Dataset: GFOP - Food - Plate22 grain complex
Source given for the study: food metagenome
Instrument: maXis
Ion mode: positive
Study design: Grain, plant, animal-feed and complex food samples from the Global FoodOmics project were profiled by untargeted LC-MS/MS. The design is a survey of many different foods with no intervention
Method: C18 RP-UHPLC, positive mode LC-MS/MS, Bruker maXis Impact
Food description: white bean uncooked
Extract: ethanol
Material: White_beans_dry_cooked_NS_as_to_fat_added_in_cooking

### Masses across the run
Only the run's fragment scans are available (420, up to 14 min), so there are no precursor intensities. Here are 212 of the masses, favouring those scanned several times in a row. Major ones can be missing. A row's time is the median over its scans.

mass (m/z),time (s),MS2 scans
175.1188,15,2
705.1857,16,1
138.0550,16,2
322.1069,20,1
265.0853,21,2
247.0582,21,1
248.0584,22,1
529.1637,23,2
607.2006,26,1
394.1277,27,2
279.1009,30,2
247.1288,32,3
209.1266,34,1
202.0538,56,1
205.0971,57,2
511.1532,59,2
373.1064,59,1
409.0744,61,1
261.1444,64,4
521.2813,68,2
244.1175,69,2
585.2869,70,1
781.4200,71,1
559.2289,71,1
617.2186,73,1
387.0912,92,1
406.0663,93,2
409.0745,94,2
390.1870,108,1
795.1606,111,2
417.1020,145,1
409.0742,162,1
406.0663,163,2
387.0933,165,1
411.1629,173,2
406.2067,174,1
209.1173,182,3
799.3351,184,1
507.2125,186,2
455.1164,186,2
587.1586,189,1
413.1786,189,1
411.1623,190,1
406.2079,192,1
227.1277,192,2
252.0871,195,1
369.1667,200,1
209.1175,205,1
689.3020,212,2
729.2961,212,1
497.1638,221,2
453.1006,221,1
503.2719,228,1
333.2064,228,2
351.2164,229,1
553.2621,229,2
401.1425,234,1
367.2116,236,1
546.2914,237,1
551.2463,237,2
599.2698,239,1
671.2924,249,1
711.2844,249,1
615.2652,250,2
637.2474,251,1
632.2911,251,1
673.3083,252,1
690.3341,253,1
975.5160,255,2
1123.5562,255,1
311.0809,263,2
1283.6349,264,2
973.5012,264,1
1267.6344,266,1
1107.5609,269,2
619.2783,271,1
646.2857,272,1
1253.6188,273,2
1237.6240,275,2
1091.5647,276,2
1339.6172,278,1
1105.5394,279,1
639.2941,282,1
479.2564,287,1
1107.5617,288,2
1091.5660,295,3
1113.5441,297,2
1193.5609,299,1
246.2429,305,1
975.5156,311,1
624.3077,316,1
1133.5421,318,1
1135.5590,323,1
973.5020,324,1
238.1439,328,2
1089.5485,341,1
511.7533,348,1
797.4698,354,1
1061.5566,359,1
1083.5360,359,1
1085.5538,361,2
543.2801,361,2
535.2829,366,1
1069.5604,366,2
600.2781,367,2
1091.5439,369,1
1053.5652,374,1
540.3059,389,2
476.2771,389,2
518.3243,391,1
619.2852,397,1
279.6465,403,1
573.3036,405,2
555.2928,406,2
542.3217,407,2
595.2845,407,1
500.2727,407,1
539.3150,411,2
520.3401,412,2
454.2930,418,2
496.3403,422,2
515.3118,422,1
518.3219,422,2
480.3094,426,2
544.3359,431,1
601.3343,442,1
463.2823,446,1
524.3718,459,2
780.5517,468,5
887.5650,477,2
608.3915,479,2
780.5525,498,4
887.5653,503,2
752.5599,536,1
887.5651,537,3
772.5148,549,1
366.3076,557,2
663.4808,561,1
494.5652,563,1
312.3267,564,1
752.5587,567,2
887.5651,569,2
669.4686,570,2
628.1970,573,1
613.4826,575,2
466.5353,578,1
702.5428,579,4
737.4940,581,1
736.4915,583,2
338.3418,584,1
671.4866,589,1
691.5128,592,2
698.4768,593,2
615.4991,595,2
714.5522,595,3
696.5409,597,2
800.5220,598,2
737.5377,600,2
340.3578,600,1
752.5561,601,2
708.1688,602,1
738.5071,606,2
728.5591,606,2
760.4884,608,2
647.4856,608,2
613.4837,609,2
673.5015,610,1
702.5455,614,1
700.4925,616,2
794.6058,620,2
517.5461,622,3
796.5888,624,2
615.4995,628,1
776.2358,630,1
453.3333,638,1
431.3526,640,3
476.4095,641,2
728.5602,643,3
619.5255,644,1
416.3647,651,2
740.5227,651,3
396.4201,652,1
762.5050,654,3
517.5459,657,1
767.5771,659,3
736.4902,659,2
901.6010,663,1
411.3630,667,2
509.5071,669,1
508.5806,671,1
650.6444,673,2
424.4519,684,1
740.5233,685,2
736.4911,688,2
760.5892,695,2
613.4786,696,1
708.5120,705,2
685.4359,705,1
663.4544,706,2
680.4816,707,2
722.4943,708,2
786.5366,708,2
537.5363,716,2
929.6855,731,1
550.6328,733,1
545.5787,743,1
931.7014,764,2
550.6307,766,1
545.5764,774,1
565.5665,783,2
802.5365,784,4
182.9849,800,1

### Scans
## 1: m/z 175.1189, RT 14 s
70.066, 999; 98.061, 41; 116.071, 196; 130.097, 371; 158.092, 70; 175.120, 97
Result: Likely Arginine, NC(N)=NCCCC(N)C(=O)O (C6H14N4O2, [M+H]+).

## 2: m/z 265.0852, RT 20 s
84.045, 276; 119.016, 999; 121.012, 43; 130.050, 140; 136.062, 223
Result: Likely Glutamyl-S-methylcysteine, CSCC(NC(=O)CCC(N)C(=O)O)C(=O)O (C9H16N2O5S, [M+H]+). Likely class: Carboxylic acids and derivatives.
Candidates for C9H16N2O5S [M+H]+, with the chance of each: Glutamyl-S-methylcysteine, CSCC(NC(=O)CCC(N)C(=O)O)C(=O)O: 0.71 | none of these: 0.29
Peaks: 84.045 C4H6NO+ (loss of C5H11NO4S) | 119.016 C4H7O2S+ (loss of C5H10N2O3) | 121.012 C3H5O5+ (loss of C6H12N2S) | 130.050 C5H8NO3+ (loss of C4H9NO2S)

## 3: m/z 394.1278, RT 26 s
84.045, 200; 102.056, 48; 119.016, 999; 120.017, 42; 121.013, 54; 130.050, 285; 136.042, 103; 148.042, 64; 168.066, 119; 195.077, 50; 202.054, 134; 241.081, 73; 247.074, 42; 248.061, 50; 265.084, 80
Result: Likely CSCC(NC(=O)CCC(NC(=O)CCC(N)C(=O)O)C(=O)O)C(=O)O (C14H23N3O8S, [M+H]+). Likely class: Carboxylic acids and derivatives.
Candidates for C14H23N3O8S [M+H]+, with the chance of each: CSCC(NC(=O)CCC(NC(=O)CCC(N)C(=O)O)C(=O)O)C(=O)O: 0.76 | none of these: 0.24
Peaks: 84.045 C4H6NO+ | 119.016 C4H7O2S+ | 121.013 C3H5O5+ | 130.050 C5H8NO3+ | 136.042 C4H10NO2S+ | 148.042 C5H10NO2S+ | 168.066 C8H10NO3+ | 195.077 C9H11N2O3+ (loss of C5H13NO5S) | 202.054 C8H12NO3S+ (loss of C6H12N2O5)

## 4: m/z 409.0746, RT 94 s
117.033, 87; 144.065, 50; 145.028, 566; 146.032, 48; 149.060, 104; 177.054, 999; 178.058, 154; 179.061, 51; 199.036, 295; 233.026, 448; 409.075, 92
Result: O-Feruloylgalactaric acid, COc1cc(C=CC(=O)OC(C(=O)O)C(O)C(O)C(O)C(=O)O)ccc1O or a close isomer (C16H18O11, [M+Na]+). Likely class: Organooxygen compounds.
Candidates for C16H18O11 [M+Na]+, with the chance of each: O-Feruloylgalactaric acid, COc1cc(C=CC(=O)OC(C(=O)O)C(O)C(O)C(O)C(=O)O)ccc1O: 0.43 | none of these: 0.57
Peaks: 117.033 C8H5O+ | 145.028 C9H5O2+ | 149.060 C9H9O2+ | 177.054 C10H9O3+ | 233.026 C6H10NaO8+ (loss of C10H8O3) | 409.075 C16H18NaO11+ (precursor)

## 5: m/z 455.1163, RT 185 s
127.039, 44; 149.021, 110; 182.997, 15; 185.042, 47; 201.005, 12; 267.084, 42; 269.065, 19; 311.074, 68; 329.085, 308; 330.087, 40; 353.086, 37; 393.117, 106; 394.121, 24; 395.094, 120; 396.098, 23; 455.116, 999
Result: [M+Na]+, C18H24O12, OC1C(Oc2c(C)occc2=O)OC(COC(=O)CC(C)(O)CC(=O)O)C(O)C1O, Licoagroside B [level 2] A positional isomer or stereoisomer could give the same spectrum. Compound class: Saccharolipids.
Peaks: 127.039 C6H7O3+ | 149.021 C6H6NaO3+ | 185.042 C6H10NaO5+ | 267.084 C11H16NaO6+ (loss of C7H8O6) | 311.074 C12H16NaO8+ (loss of C6H8O4) | 329.085 C12H18NaO9+ (loss of C6H6O3) | 353.086 C14H18NaO9+ (loss of C4H6O3) | 393.117 C17H22NaO9+ (loss of CH2O3) | 395.094 C16H20NaO10+ (loss of C2H4O2) | 455.116 C18H24NaO12+ (precursor)

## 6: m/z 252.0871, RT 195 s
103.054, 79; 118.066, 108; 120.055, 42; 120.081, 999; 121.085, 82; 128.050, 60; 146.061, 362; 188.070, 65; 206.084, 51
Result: Tentatively n-carboxyacetyl-d-phenylalanine, O=C(O)CC(=O)NC(Cc1ccccc1)C(=O)O (C12H13NO5, [M+H]+).
Candidates for C12H13NO5 [M+H]+, with the chance of each: n-carboxyacetyl-d-phenylalanine, O=C(O)CC(=O)NC(Cc1ccccc1)C(=O)O: 0.52 | none of these: 0.48
Peaks: 103.054 C8H7+ (loss of C4H7NO5) | 118.066 C8H8N+ (loss of C4H6O5) | 120.081 C8H10N+ (loss of C4H4O5) | 128.050 C9H6N+ (loss of C3H8O5) | 146.061 C9H8NO+ (loss of C3H6O4)

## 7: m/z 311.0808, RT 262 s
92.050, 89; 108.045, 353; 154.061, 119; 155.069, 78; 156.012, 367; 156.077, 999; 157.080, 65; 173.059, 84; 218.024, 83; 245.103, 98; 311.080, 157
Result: Likely Sulfadimethoxine, COc1cc(NS(=O)(=O)c2ccc(N)cc2)nc(OC)n1 (C12H14N4O4S, [M+H]+). Likely class: Benzene and substituted derivatives.
Candidates for C12H14N4O4S [M+H]+, with the chance of each: Sulfadimethoxine, COc1cc(NS(=O)(=O)c2ccc(N)cc2)nc(OC)n1: 0.79 | sulphamoprine, COc1cc(OC)nc(NS(=O)(=O)c2ccc(N)cc2)n1: 0.09 | Sulfadoxine, COc1ncnc(NS(=O)(=O)c2ccc(N)cc2)c1OC: 0.05 | none of these: 0.07
Peaks: 92.050 C6H6N+ | 108.045 C6H6NO+ | 154.061 C6H8N3O2+ (loss of C6H7NO2S) | 156.012 C6H6NO2S+ (loss of C6H9N3O2) | 156.077 C6H10N3O2+ (loss of C6H5NO2S) | 218.024 C6H8N3O4S+ (loss of C6H7N) | 245.103 C12H13N4O2+ (loss of H2O2S) | 311.080 C12H15N4O4S+ (precursor)

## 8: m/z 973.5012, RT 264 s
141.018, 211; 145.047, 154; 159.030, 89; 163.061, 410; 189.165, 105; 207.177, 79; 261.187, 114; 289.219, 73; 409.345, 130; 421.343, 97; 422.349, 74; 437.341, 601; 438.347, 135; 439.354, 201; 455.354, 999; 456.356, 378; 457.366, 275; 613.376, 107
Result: Tentatively CC1(C)CCC2(C(=O)OC3OC(CO)C(O)C(O)C3O)CCC3(C)C(=CCC4C5(C)CCC(OC6OC(C(=O)O)C(O)C(O)C6OC6OC(CO)C(O)C(O)C6O)C(C)(CO)C5CCC43C)C2C1 or a related isomer (C48H76O20, [M+H]+).
Peaks: 141.018 C6H5O4+ | 159.030 C6H7O5+ | 163.061 C6H11O5+ | 189.165 C14H21+ | 437.341 C30H45O2+ | 455.354 C30H47O3+ | 613.376 C36H53O8+

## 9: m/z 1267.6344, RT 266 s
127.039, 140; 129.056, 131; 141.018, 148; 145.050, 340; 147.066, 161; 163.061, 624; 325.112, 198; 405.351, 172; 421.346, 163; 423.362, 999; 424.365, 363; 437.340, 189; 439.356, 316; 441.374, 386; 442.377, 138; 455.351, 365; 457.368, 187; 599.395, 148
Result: Tentatively CC1OC(OC2C(OC3C(OC4CCC5(C)C(CCC6(C)C5CC=C5C7CC(C)(C)CC(OC8OC(CO)C(O)C(O)C8OC8OC(CO)C(O)C(O)C8O)C7(C)CCC56C)C4(C)CO)OC(C(=O)O)C(O)C3O)OC(CO)C(O)C2O)C(O)C(O)C1O or a related isomer (C60H98O28, [M+H]+). Likely class: Prenol lipids.
Peaks: 127.039 C6H7O3+ | 129.056 C6H9O3+ | 141.018 C6H5O4+ | 145.050 C6H9O4+ | 147.066 C6H11O4+ | 163.061 C6H11O5+ | 405.351 C30H45+ | 421.346 C30H45O+ | 423.362 C30H47O+ | 439.356 C30H47O2+ | 441.374 C30H49O2+ | 457.368 C30H49O3+

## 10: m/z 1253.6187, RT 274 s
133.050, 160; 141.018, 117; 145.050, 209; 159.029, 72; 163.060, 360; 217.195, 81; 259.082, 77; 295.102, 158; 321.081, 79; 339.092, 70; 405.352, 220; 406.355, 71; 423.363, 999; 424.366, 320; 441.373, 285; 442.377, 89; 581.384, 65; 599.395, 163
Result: Tentatively CC1(C)CC(OC2OCC(O)C(O)C2OC2OC(CO)C(O)C(O)C2O)C2(C)CCC3(C)C(=CCC4C5(C)CCC(OC6OC(C(=O)O)C(O)C(O)C6OC6OC(CO)C(O)C(O)C6OC6OC(CO)C(O)C(O)C6O)C(C)(CO)C5CCC43C)C2C1 or a related isomer (C59H96O28, [M+H]+).
Peaks: 133.050 C5H9O4+ | 141.018 C6H5O4+ | 145.050 C6H9O4+ | 159.029 C6H7O5+ | 163.060 C6H11O5+ | 217.195 C16H25+ | 259.082 C11H15O7+ | 295.102 C11H19O9+ | 321.081 C12H17O10+ | 339.092 C12H19O11+ | 405.352 C30H45+ | 423.363 C30H47O+ | 441.373 C30H49O2+

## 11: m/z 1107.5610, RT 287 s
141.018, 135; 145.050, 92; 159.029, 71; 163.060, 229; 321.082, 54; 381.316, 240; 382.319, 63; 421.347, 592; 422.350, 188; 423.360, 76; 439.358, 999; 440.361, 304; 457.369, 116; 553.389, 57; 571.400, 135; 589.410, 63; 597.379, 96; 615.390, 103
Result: Tentatively CC1(C)CC2C3=CCC4C5(C)CCC(OC6OC(C(=O)O)C(O)C(O)C6OC6OC(CO)C(O)C(O)C6O)C(C)(CO)C5CCC4(C)C3(C)CCC2(C)C(OC2OCC(O)C(O)C2OC2OC(CO)C(O)C(O)C2O)C1O or a related isomer (C53H86O24, [M+H]+). Likely class: Organooxygen compounds.
Peaks: 141.018 C6H5O4+ | 145.050 C6H9O4+ | 159.029 C6H7O5+ | 163.060 C6H11O5+ | 321.082 C12H17O10+ | 381.316 C27H41O+ | 421.347 C30H45O+ | 439.358 C30H47O2+ | 457.369 C30H49O3+ | 615.390 C36H55O8+

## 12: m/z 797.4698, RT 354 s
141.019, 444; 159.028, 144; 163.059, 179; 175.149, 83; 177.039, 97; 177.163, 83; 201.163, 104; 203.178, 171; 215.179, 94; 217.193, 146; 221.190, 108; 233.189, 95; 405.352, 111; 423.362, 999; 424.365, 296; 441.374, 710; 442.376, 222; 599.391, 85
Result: Tentatively Soyasaponin III, CC1(C)CC(O)C2(C)CCC3(C)C(=CCC4C5(C)CCC(OC6OC(C(=O)O)C(O)C(O)C6OC6OC(CO)C(O)C(O)C6O)C(C)(CO)C5CCC43C)C2C1 or a related isomer (C42H68O14, [M+H]+). Likely class: Prenol lipids.
Peaks: 141.019 C6H5O4+ | 175.149 C13H19+ | 177.039 C6H9O6+ | 177.163 C13H21+ | 215.179 C16H23+ | 221.190 C15H25O+ | 405.352 C30H45+ | 423.362 C30H47O+ | 441.374 C30H49O2+

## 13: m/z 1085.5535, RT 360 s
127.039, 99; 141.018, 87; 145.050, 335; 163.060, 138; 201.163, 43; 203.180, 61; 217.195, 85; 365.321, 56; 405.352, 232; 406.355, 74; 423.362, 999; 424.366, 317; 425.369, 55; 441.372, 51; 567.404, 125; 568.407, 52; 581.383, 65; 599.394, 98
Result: Likely CC1=C(O)C(=O)CC(OC2CC(C)(C)CC3C4=CCC5C6(C)CCC(OC7OC(C(=O)O)C(O)C(O)C7OC7OC(CO)C(O)C(O)C7OC7OC(CO)C(O)C(O)C7O)C(C)(CO)C6CCC5(C)C4(C)CCC23C)O1 or a close isomer (C54H84O22, [M+H]+).
Peaks: 127.039 C6H7O3+ | 141.018 C6H5O4+ | 145.050 C6H9O4+ | 163.060 C6H11O5+ | 201.163 C15H21+ | 203.180 C15H23+ | 217.195 C16H25+ | 365.321 C27H41+ | 405.352 C30H45+ | 423.362 C30H47O+ | 441.372 C30H49O2+ | 599.394 C36H55O7+

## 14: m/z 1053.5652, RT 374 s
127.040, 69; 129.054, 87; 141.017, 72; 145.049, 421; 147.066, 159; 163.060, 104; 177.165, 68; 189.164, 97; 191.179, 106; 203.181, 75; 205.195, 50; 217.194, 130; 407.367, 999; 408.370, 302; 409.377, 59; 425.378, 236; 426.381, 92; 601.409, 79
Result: Tentatively CC1OC(OC2C(OC3C(OC4CCC5(C)C(CCC6(C)C5CC=C5C7CC(C)(C)CC(O)C7(C)CCC56C)C4(C)C)OC(C(=O)O)C(O)C3O)OC(CO)C(O)C2OC2OC(CO)C(O)C(O)C2O)C(O)C(O)C1O or a related isomer (C54H88O22, [M+H-2H2O]+).
Candidates for C54H88O22 [M+H-2H2O]+, with the chance of each: CC1OC(OC2C(OC3C(OC4CCC5(C)C(CCC6(C)C5CC=C5C7CC(C)(C)CC(O)C7(C)CCC56C)C4(C)C)OC(C(=O)O)C(O)C3O)OC(CO)C(O)C2OC2OC(CO)C(O)C(O)C2O)C(O)C(O)C1O: 0.08 | CC1OC(OC2C(OC3C(OC4CCC5(C)C(CCC6(C)C5CC=C5C7CC(C)(C)CC(OC8OC(CO)C(O)C(O)C8O)C7(C)CCC56C)C4(C)C)OC(C(=O)O)C(O)C3O)OC(CO)C(O)C2O)C(O)C(O)C1O: 0.05 | none of these: 0.87
Peaks: 127.040 C6H7O3+ | 129.054 C6H9O3+ | 145.049 C6H9O4+ | 147.066 C6H11O4+ | 163.060 C6H11O5+ | 189.164 C14H21+ | 191.179 C14H23+ | 203.181 C15H23+ | 205.195 C15H25+ | 407.367 C30H47+ | 425.378 C30H49O+ | 601.409 C36H57O7+

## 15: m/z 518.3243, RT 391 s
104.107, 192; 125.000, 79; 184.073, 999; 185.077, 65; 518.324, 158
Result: Lipid: LPC 18:3 (C26H48NO7P, [M+H]+). The chain is known only by its carbons and double bonds.
Peaks: 104.107 C5H14NO+ | 125.000 C2H6O4P+ | 184.073 C5H15NO4P+ | 518.324 C26H49NO7P+ (precursor)

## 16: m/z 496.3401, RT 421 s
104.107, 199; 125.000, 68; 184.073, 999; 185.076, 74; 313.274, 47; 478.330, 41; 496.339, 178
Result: Lipid: LPC 16:0 (C24H50NO7P, [M+H]+). The spectrum gives chain length, not branching or attachment site.
Peaks: 104.107 C5H14NO+ | 125.000 C2H6O4P+ | 184.073 C5H15NO4P+ | 313.274 C19H37O3+ (loss of C5H14NO4P) | 478.330 C24H49NO6P+ (loss of H2O) | 496.339 C24H51NO7P+ (precursor)

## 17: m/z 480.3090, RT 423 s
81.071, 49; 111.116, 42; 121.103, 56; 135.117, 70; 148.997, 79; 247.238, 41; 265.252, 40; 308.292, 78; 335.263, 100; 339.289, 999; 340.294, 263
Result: [M+H]+ of LPE 18:1, C23H46NO7P (rule-based lipid annotation). Double-bond position and branching are not determined.
Peaks: 135.117 C10H15+ | 339.289 C21H39O3+ (loss of C2H8NO4P)

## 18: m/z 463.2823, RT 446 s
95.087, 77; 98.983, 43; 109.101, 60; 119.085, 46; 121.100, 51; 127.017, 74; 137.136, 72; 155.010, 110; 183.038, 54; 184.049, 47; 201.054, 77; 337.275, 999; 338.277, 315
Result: Tentatively CCCCCC=CCC=CCCCCCCCC(=O)OCC(O)COP(=O)(O)OCC or a related isomer (C23H43O7P, [M+H]+). Likely class: Glycerophospholipids. This ion alone may not settle the call.
Peaks: 98.983 H4O4P+ | 109.101 C8H13+ | 119.085 C9H11+ | 127.017 C2H8O4P+ | 155.010 C3H8O5P+ | 337.275 C21H37O3+ (loss of C2H7O4P)

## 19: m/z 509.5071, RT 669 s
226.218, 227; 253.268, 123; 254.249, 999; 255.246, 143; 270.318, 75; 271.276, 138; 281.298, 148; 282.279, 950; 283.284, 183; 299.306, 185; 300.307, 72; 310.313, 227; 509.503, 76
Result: Tentatively N-[2-(tetradecanoylamino)ethyl]hexadecanamide, CCCCCCCCCCCCCCCC(=O)NCCNC(=O)CCCCCCCCCCCCC or a related isomer (C32H64N2O2, [M+H]+). Likely class: Fatty Acyls.
Peaks: 226.218 C14H28NO+ | 254.249 C16H32NO+ | 282.279 C18H36NO+ | 299.306 C18H39N2O+ | 509.503 C32H65N2O2+ (precursor)

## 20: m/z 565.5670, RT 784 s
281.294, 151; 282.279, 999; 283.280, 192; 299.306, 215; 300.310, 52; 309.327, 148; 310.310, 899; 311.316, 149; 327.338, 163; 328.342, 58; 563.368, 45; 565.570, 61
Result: Likely N-[2-(hexadecanoylamino)ethyl]octadecanamide, CCCCCCCCCCCCCCCCCC(=O)NCCNC(=O)CCCCCCCCCCCCCCC or a close isomer (C36H72N2O2, [M+H]+).
Peaks: 282.279 C18H36NO+ | 299.306 C18H39N2O+ | 309.327 C20H41N2+ | 310.310 C20H40NO+ | 327.338 C20H43N2O+ | 565.570 C36H73N2O2+ (precursor)

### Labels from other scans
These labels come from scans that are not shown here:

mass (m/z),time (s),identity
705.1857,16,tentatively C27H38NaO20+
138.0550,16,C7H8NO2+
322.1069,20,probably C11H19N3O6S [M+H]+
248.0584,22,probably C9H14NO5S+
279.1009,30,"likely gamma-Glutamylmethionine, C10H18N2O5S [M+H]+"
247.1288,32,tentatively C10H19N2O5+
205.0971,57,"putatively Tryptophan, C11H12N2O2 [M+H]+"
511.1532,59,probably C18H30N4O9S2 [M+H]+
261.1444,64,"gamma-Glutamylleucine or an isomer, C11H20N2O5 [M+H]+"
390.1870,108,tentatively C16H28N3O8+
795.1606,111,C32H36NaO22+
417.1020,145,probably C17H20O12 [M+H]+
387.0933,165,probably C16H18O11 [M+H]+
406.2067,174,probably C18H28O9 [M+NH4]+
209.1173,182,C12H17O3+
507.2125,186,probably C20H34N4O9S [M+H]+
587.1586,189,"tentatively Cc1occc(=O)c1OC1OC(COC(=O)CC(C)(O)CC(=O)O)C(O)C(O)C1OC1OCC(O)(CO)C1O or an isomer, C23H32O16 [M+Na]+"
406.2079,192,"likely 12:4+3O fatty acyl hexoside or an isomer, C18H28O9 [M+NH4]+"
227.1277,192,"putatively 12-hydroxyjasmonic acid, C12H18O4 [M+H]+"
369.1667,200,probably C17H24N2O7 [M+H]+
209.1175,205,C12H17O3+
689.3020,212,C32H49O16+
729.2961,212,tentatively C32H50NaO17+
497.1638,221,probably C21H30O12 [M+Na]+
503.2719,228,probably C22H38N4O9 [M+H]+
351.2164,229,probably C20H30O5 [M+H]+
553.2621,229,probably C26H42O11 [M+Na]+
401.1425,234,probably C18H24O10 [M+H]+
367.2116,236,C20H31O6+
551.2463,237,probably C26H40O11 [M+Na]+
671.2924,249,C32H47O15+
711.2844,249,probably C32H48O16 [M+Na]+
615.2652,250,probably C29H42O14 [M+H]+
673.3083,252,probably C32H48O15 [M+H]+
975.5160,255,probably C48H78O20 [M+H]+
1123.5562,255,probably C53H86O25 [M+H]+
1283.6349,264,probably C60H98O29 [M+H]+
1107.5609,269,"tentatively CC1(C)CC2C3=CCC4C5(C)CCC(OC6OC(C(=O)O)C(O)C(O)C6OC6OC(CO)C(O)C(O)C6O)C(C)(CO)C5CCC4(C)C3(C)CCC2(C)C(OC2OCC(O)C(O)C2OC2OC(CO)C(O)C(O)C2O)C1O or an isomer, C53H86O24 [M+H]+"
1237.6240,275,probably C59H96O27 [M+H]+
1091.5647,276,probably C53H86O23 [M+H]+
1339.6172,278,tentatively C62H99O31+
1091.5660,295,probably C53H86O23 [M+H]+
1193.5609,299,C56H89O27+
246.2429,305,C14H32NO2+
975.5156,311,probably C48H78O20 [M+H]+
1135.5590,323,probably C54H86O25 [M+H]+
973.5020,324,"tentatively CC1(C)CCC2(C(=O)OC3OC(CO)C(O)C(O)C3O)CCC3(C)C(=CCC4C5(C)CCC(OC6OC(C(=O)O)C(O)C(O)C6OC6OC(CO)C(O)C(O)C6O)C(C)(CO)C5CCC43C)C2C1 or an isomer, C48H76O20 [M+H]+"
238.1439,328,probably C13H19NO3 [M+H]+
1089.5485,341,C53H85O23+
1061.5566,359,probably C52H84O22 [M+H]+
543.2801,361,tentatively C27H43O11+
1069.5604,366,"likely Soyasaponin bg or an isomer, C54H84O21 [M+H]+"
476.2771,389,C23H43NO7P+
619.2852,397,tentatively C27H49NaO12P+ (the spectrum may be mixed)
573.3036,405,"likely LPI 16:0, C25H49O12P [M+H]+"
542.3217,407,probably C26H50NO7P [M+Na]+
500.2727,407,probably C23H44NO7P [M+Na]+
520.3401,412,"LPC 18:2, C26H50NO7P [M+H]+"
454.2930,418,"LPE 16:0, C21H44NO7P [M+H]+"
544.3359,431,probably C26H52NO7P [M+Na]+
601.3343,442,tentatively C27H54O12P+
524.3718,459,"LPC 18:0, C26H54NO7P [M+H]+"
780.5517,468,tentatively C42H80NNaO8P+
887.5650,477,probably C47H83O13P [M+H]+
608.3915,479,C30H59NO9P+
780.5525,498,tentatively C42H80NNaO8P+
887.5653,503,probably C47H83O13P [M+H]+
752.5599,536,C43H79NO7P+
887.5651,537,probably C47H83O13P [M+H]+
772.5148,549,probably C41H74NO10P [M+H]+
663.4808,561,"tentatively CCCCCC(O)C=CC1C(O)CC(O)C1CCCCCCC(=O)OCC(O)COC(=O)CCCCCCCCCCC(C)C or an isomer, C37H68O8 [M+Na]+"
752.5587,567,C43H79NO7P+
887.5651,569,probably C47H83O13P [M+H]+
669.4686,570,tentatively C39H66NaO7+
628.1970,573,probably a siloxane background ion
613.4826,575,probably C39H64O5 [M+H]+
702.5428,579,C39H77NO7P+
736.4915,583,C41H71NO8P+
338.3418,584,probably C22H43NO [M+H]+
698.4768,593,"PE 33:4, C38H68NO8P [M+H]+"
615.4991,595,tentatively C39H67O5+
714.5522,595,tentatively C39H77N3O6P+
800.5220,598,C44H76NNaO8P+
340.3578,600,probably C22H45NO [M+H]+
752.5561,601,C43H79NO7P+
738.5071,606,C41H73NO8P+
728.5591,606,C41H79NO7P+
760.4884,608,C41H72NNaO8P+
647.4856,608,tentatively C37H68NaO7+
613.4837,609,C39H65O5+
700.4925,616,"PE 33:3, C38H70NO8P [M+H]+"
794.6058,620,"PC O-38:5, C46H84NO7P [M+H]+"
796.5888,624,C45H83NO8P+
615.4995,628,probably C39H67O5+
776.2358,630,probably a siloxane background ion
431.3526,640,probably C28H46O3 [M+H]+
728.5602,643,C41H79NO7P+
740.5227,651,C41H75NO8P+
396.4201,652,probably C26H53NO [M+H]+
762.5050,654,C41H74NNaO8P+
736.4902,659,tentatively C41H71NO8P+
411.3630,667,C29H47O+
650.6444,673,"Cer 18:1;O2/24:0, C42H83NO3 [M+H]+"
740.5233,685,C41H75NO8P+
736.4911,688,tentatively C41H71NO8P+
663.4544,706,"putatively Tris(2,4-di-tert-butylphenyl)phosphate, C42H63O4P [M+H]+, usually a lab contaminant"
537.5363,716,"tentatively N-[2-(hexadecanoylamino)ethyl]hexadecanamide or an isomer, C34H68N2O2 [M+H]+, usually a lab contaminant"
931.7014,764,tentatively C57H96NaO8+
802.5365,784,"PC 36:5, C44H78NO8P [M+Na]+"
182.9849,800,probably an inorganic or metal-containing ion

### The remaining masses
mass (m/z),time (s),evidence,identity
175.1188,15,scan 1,"likely Arginine, C6H14N4O2 [M+H]+"
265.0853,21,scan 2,"likely Glutamyl-S-methylcysteine, C9H16N2O5S [M+H]+"
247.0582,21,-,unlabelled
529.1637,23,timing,probably [2M+H]+ of the molecule that gives 265.0853 (likely Glutamyl-S-methylcysteine)
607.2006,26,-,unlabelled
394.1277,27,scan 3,"likely CSCC(NC(=O)CCC(NC(=O)CCC(N)C(=O)O)C(=O)O)C(=O)O, C14H23N3O8S [M+H]+"
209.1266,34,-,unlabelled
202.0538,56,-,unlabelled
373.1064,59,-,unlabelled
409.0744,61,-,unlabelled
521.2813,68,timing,probably [2M+H]+ of the molecule that gives 261.1444 (gamma-Glutamylleucine or an isomer)
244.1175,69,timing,probably [M+H-NH3]+ of the molecule that gives 261.1444 (gamma-Glutamylleucine or an isomer)
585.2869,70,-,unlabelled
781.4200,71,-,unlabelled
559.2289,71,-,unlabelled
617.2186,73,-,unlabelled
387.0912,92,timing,probably [M+H]+ of the molecule that gives 409.0745 (O-Feruloylgalactaric acid or an isomer)
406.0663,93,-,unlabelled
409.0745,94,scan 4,"O-Feruloylgalactaric acid or an isomer, C16H18O11 [M+Na]+"
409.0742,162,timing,probably [M+Na]+ of the molecule that gives 387.0933 (C16H18O11)
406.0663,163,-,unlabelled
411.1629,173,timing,probably [M+Na]+ of the molecule that gives 406.2067 (C18H28O9)
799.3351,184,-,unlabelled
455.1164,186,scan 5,"putatively Licoagroside B or an isomer, C18H24O12 [M+Na]+"
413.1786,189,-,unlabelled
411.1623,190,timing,probably [M+Na]+ of the molecule that gives 406.2079 (likely 12:4+3O fatty acyl hexoside or an isomer)
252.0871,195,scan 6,"tentatively n-carboxyacetyl-d-phenylalanine, C12H13NO5 [M+H]+"
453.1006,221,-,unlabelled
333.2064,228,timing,probably [M+H-H2O]+ of the molecule that gives 351.2164 (C20H30O5)
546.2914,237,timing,probably [M+NH4]+ of the molecule that gives 551.2463 (C26H40O11)
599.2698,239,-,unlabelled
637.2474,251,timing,probably [M+Na]+ of the molecule that gives 615.2652 (C29H42O14)
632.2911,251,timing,probably [M+NH4]+ of the molecule that gives 615.2652 (C29H42O14)
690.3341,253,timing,probably [M+NH4]+ of the molecule that gives 673.3083 (C32H48O15)
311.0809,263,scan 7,"likely Sulfadimethoxine, C12H14N4O4S [M+H]+, often an added standard"
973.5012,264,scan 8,"tentatively CC1(C)CCC2(C(=O)OC3OC(CO)C(O)C(O)C3O)CCC3(C)C(=CCC4C5(C)CCC(OC6OC(C(=O)O)C(O)C(O)C6OC6OC(CO)C(O)C(O)C6O)C(C)(CO)C5CCC43C)C2C1 or an isomer, C48H76O20 [M+H]+"
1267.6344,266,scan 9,"tentatively CC1OC(OC2C(OC3C(OC4CCC5(C)C(CCC6(C)C5CC=C5C7CC(C)(C)CC(OC8OC(CO)C(O)C(O)C8OC8OC(CO)C(O)C(O)C8O)C7(C)CCC56C)C4(C)CO)OC(C(=O)O)C(O)C3O)OC(CO)C(O)C2O)C(O)C(O)C1O or an isomer, C60H98O28 [M+H]+"
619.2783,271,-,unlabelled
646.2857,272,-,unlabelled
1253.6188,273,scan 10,"tentatively CC1(C)CC(OC2OCC(O)C(O)C2OC2OC(CO)C(O)C(O)C2O)C2(C)CCC3(C)C(=CCC4C5(C)CCC(OC6OC(C(=O)O)C(O)C(O)C6OC6OC(CO)C(O)C(O)C6OC6OC(CO)C(O)C(O)C6O)C(C)(CO)C5CCC43C)C2C1 or an isomer, C59H96O28 [M+H]+"
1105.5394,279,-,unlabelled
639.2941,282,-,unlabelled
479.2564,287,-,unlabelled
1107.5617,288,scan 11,"tentatively CC1(C)CC2C3=CCC4C5(C)CCC(OC6OC(C(=O)O)C(O)C(O)C6OC6OC(CO)C(O)C(O)C6O)C(C)(CO)C5CCC4(C)C3(C)CCC2(C)C(OC2OCC(O)C(O)C2OC2OC(CO)C(O)C(O)C2O)C1O or an isomer, C53H86O24 [M+H]+"
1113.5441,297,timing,probably [M+Na]+ of the molecule that gives 1091.5660 (C53H86O23)
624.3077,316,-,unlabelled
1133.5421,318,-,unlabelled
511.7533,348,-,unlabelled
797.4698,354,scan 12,"tentatively Soyasaponin III or an isomer, C42H68O14 [M+H]+"
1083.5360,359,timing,probably [M+Na]+ of the molecule that gives 1061.5566 (C52H84O22)
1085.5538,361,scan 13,"likely CC1=C(O)C(=O)CC(OC2CC(C)(C)CC3C4=CCC5C6(C)CCC(OC7OC(C(=O)O)C(O)C(O)C7OC7OC(CO)C(O)C(O)C7OC7OC(CO)C(O)C(O)C7O)C(C)(CO)C6CCC5(C)C4(C)CCC23C)O1 or an isomer, C54H84O22 [M+H]+"
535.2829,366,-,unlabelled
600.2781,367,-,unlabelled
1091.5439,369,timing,probably [M+Na]+ of the molecule that gives 1069.5604 (likely Soyasaponin bg or an isomer)
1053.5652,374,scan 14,"tentatively CC1OC(OC2C(OC3C(OC4CCC5(C)C(CCC6(C)C5CC=C5C7CC(C)(C)CC(O)C7(C)CCC56C)C4(C)C)OC(C(=O)O)C(O)C3O)OC(CO)C(O)C2OC2OC(CO)C(O)C(O)C2O)C(O)C(O)C1O or an isomer, C54H88O22 [M+H-2H2O]+"
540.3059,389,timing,probably [M+Na]+ of the molecule that gives 518.3243 (LPC 18:3)
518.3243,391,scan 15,"LPC 18:3, C26H48NO7P [M+H]+"
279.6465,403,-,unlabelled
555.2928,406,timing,probably [M+H-H2O]+ of the molecule that gives 573.3036 (likely LPI 16:0)
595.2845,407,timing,probably [M+Na]+ of the molecule that gives 573.3036 (likely LPI 16:0)
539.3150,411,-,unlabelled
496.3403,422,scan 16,"LPC 16:0, C24H50NO7P [M+H]+"
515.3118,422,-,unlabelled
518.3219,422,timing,probably [M+Na]+ of the molecule that gives 496.3403 (LPC 16:0)
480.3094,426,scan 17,"LPE 18:1, C23H46NO7P [M+H]+"
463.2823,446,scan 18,"tentatively CCCCCC=CCC=CCCCCCCCC(=O)OCC(O)COP(=O)(O)OCC or an isomer, C23H43O7P [M+H]+"
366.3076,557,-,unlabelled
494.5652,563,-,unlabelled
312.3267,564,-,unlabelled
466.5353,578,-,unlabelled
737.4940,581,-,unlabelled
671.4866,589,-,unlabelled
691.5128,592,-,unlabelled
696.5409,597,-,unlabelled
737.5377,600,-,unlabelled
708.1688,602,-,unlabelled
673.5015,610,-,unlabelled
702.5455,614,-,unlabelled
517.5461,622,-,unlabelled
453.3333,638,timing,probably [M+Na]+ of the molecule that gives 431.3526 (C28H46O3)
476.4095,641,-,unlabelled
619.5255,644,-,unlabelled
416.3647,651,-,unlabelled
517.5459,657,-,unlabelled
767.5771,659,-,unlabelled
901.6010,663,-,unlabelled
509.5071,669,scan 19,"tentatively N-[2-(tetradecanoylamino)ethyl]hexadecanamide or an isomer, C32H64N2O2 [M+H]+, usually a lab contaminant"
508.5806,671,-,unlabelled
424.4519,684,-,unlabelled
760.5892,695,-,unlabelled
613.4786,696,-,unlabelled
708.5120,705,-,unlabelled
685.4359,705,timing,"probably [M+Na]+ of the molecule that gives 663.4544 (putatively Tris(2,4-di-tert-butylphenyl)phosphate), usually a lab contaminant"
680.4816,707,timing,"probably [M+NH4]+ of the molecule that gives 663.4544 (putatively Tris(2,4-di-tert-butylphenyl)phosphate), usually a lab contaminant"
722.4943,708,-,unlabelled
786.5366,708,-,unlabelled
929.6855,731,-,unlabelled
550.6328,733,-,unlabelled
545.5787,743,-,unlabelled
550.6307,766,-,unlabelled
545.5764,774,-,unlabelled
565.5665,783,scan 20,"likely N-[2-(hexadecanoylamino)ethyl]octadecanamide or an isomer, C36H72N2O2 [M+H]+, usually a lab contaminant"

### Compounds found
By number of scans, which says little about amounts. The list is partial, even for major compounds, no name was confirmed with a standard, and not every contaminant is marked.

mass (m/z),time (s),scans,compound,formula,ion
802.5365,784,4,PC 36:5,C44H78NO8P,[M+Na]+
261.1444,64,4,gamma-Glutamylleucine or an isomer,C11H20N2O5,[M+H]+
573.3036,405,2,likely LPI 16:0,C25H49O12P,[M+H]+
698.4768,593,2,PE 33:4,C38H68NO8P,[M+H]+
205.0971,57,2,putatively Tryptophan,C11H12N2O2,[M+H]+
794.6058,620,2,PC O-38:5,C46H84NO7P,[M+H]+
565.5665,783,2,"likely N-[2-(hexadecanoylamino)ethyl]octadecanamide or an isomer, usually a lab contaminant",C36H72N2O2,[M+H]+
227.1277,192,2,putatively 12-hydroxyjasmonic acid,C12H18O4,[M+H]+
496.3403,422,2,LPC 16:0,C24H50NO7P,[M+H]+
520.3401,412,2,LPC 18:2,C26H50NO7P,[M+H]+
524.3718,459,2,LPC 18:0,C26H54NO7P,[M+H]+
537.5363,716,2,"tentatively N-[2-(hexadecanoylamino)ethyl]hexadecanamide or an isomer, usually a lab contaminant",C34H68N2O2,[M+H]+
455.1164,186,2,putatively Licoagroside B or an isomer,C18H24O12,[M+Na]+
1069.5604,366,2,likely Soyasaponin bg or an isomer,C54H84O21,[M+H]+
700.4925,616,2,PE 33:3,C38H70NO8P,[M+H]+
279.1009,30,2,likely gamma-Glutamylmethionine,C10H18N2O5S,[M+H]+
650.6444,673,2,Cer 18:1;O2/24:0,C42H83NO3,[M+H]+
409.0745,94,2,O-Feruloylgalactaric acid or an isomer,C16H18O11,[M+Na]+
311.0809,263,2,"likely Sulfadimethoxine, often an added standard",C12H14N4O4S,[M+H]+
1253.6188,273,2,tentatively CC1(C)CC(OC2OCC(O)C(O)C2OC2OC(CO)C(O)C(O)C2O)C2(C)CCC3(C)C(=CCC4C5(C)CCC(OC6OC(C(=O)O)C(O)C(O)C6OC6OC(CO)C(O)C(O)C6OC6OC(CO)C(O)C(O)C6O)C(C)(CO)C5CCC43C)C2C1 or an isomer,C59H96O28,[M+H]+
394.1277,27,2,likely CSCC(NC(=O)CCC(NC(=O)CCC(N)C(=O)O)C(=O)O)C(=O)O,C14H23N3O8S,[M+H]+
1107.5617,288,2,tentatively CC1(C)CC2C3=CCC4C5(C)CCC(OC6OC(C(=O)O)C(O)C(O)C6OC6OC(CO)C(O)C(O)C6O)C(C)(CO)C5CCC4(C)C3(C)CCC2(C)C(OC2OCC(O)C(O)C2OC2OC(CO)C(O)C(O)C2O)C1O or an isomer,C53H86O24,[M+H]+
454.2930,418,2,LPE 16:0,C21H44NO7P,[M+H]+
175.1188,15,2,likely Arginine,C6H14N4O2,[M+H]+
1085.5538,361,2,likely CC1=C(O)C(=O)CC(OC2CC(C)(C)CC3C4=CCC5C6(C)CCC(OC7OC(C(=O)O)C(O)C(O)C7OC7OC(CO)C(O)C(O)C7OC7OC(CO)C(O)C(O)C7O)C(C)(CO)C6CCC5(C)C4(C)CCC23C)O1 or an isomer,C54H84O22,[M+H]+
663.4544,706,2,"putatively Tris(2,4-di-tert-butylphenyl)phosphate, usually a lab contaminant",C42H63O4P,[M+H]+
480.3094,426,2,LPE 18:1,C23H46NO7P,[M+H]+
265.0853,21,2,likely Glutamyl-S-methylcysteine,C9H16N2O5S,[M+H]+
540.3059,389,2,LPC 18:3,C26H48NO7P,probably [M+Na]+
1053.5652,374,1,tentatively CC1OC(OC2C(OC3C(OC4CCC5(C)C(CCC6(C)C5CC=C5C7CC(C)(C)CC(O)C7(C)CCC56C)C4(C)C)OC(C(=O)O)C(O)C3O)OC(CO)C(O)C2OC2OC(CO)C(O)C(O)C2O)C(O)C(O)C1O or an isomer,C54H88O22,[M+H-2H2O]+
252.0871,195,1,tentatively n-carboxyacetyl-d-phenylalanine,C12H13NO5,[M+H]+
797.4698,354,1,tentatively Soyasaponin III or an isomer,C42H68O14,[M+H]+
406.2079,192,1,likely 12:4+3O fatty acyl hexoside or an isomer,C18H28O9,[M+NH4]+
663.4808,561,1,tentatively CCCCCC(O)C=CC1C(O)CC(O)C1CCCCCCC(=O)OCC(O)COC(=O)CCCCCCCCCCC(C)C or an isomer,C37H68O8,[M+Na]+
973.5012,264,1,tentatively CC1(C)CCC2(C(=O)OC3OC(CO)C(O)C(O)C3O)CCC3(C)C(=CCC4C5(C)CCC(OC6OC(C(=O)O)C(O)C(O)C6OC6OC(CO)C(O)C(O)C6O)C(C)(CO)C5CCC43C)C2C1 or an isomer,C48H76O20,[M+H]+
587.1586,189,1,tentatively Cc1occc(=O)c1OC1OC(COC(=O)CC(C)(O)CC(=O)O)C(O)C(O)C1OC1OCC(O)(CO)C1O or an isomer,C23H32O16,[M+Na]+
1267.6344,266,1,tentatively CC1OC(OC2C(OC3C(OC4CCC5(C)C(CCC6(C)C5CC=C5C7CC(C)(C)CC(OC8OC(CO)C(O)C(O)C8OC8OC(CO)C(O)C(O)C8O)C7(C)CCC56C)C4(C)CO)OC(C(=O)O)C(O)C3O)OC(CO)C(O)C2O)C(O)C(O)C1O or an isomer,C60H98O28,[M+H]+
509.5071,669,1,"tentatively N-[2-(tetradecanoylamino)ethyl]hexadecanamide or an isomer, usually a lab contaminant",C32H64N2O2,[M+H]+
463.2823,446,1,tentatively CCCCCC=CCC=CCCCCCCCC(=O)OCC(O)COP(=O)(O)OCC or an isomer,C23H43O7P,[M+H]+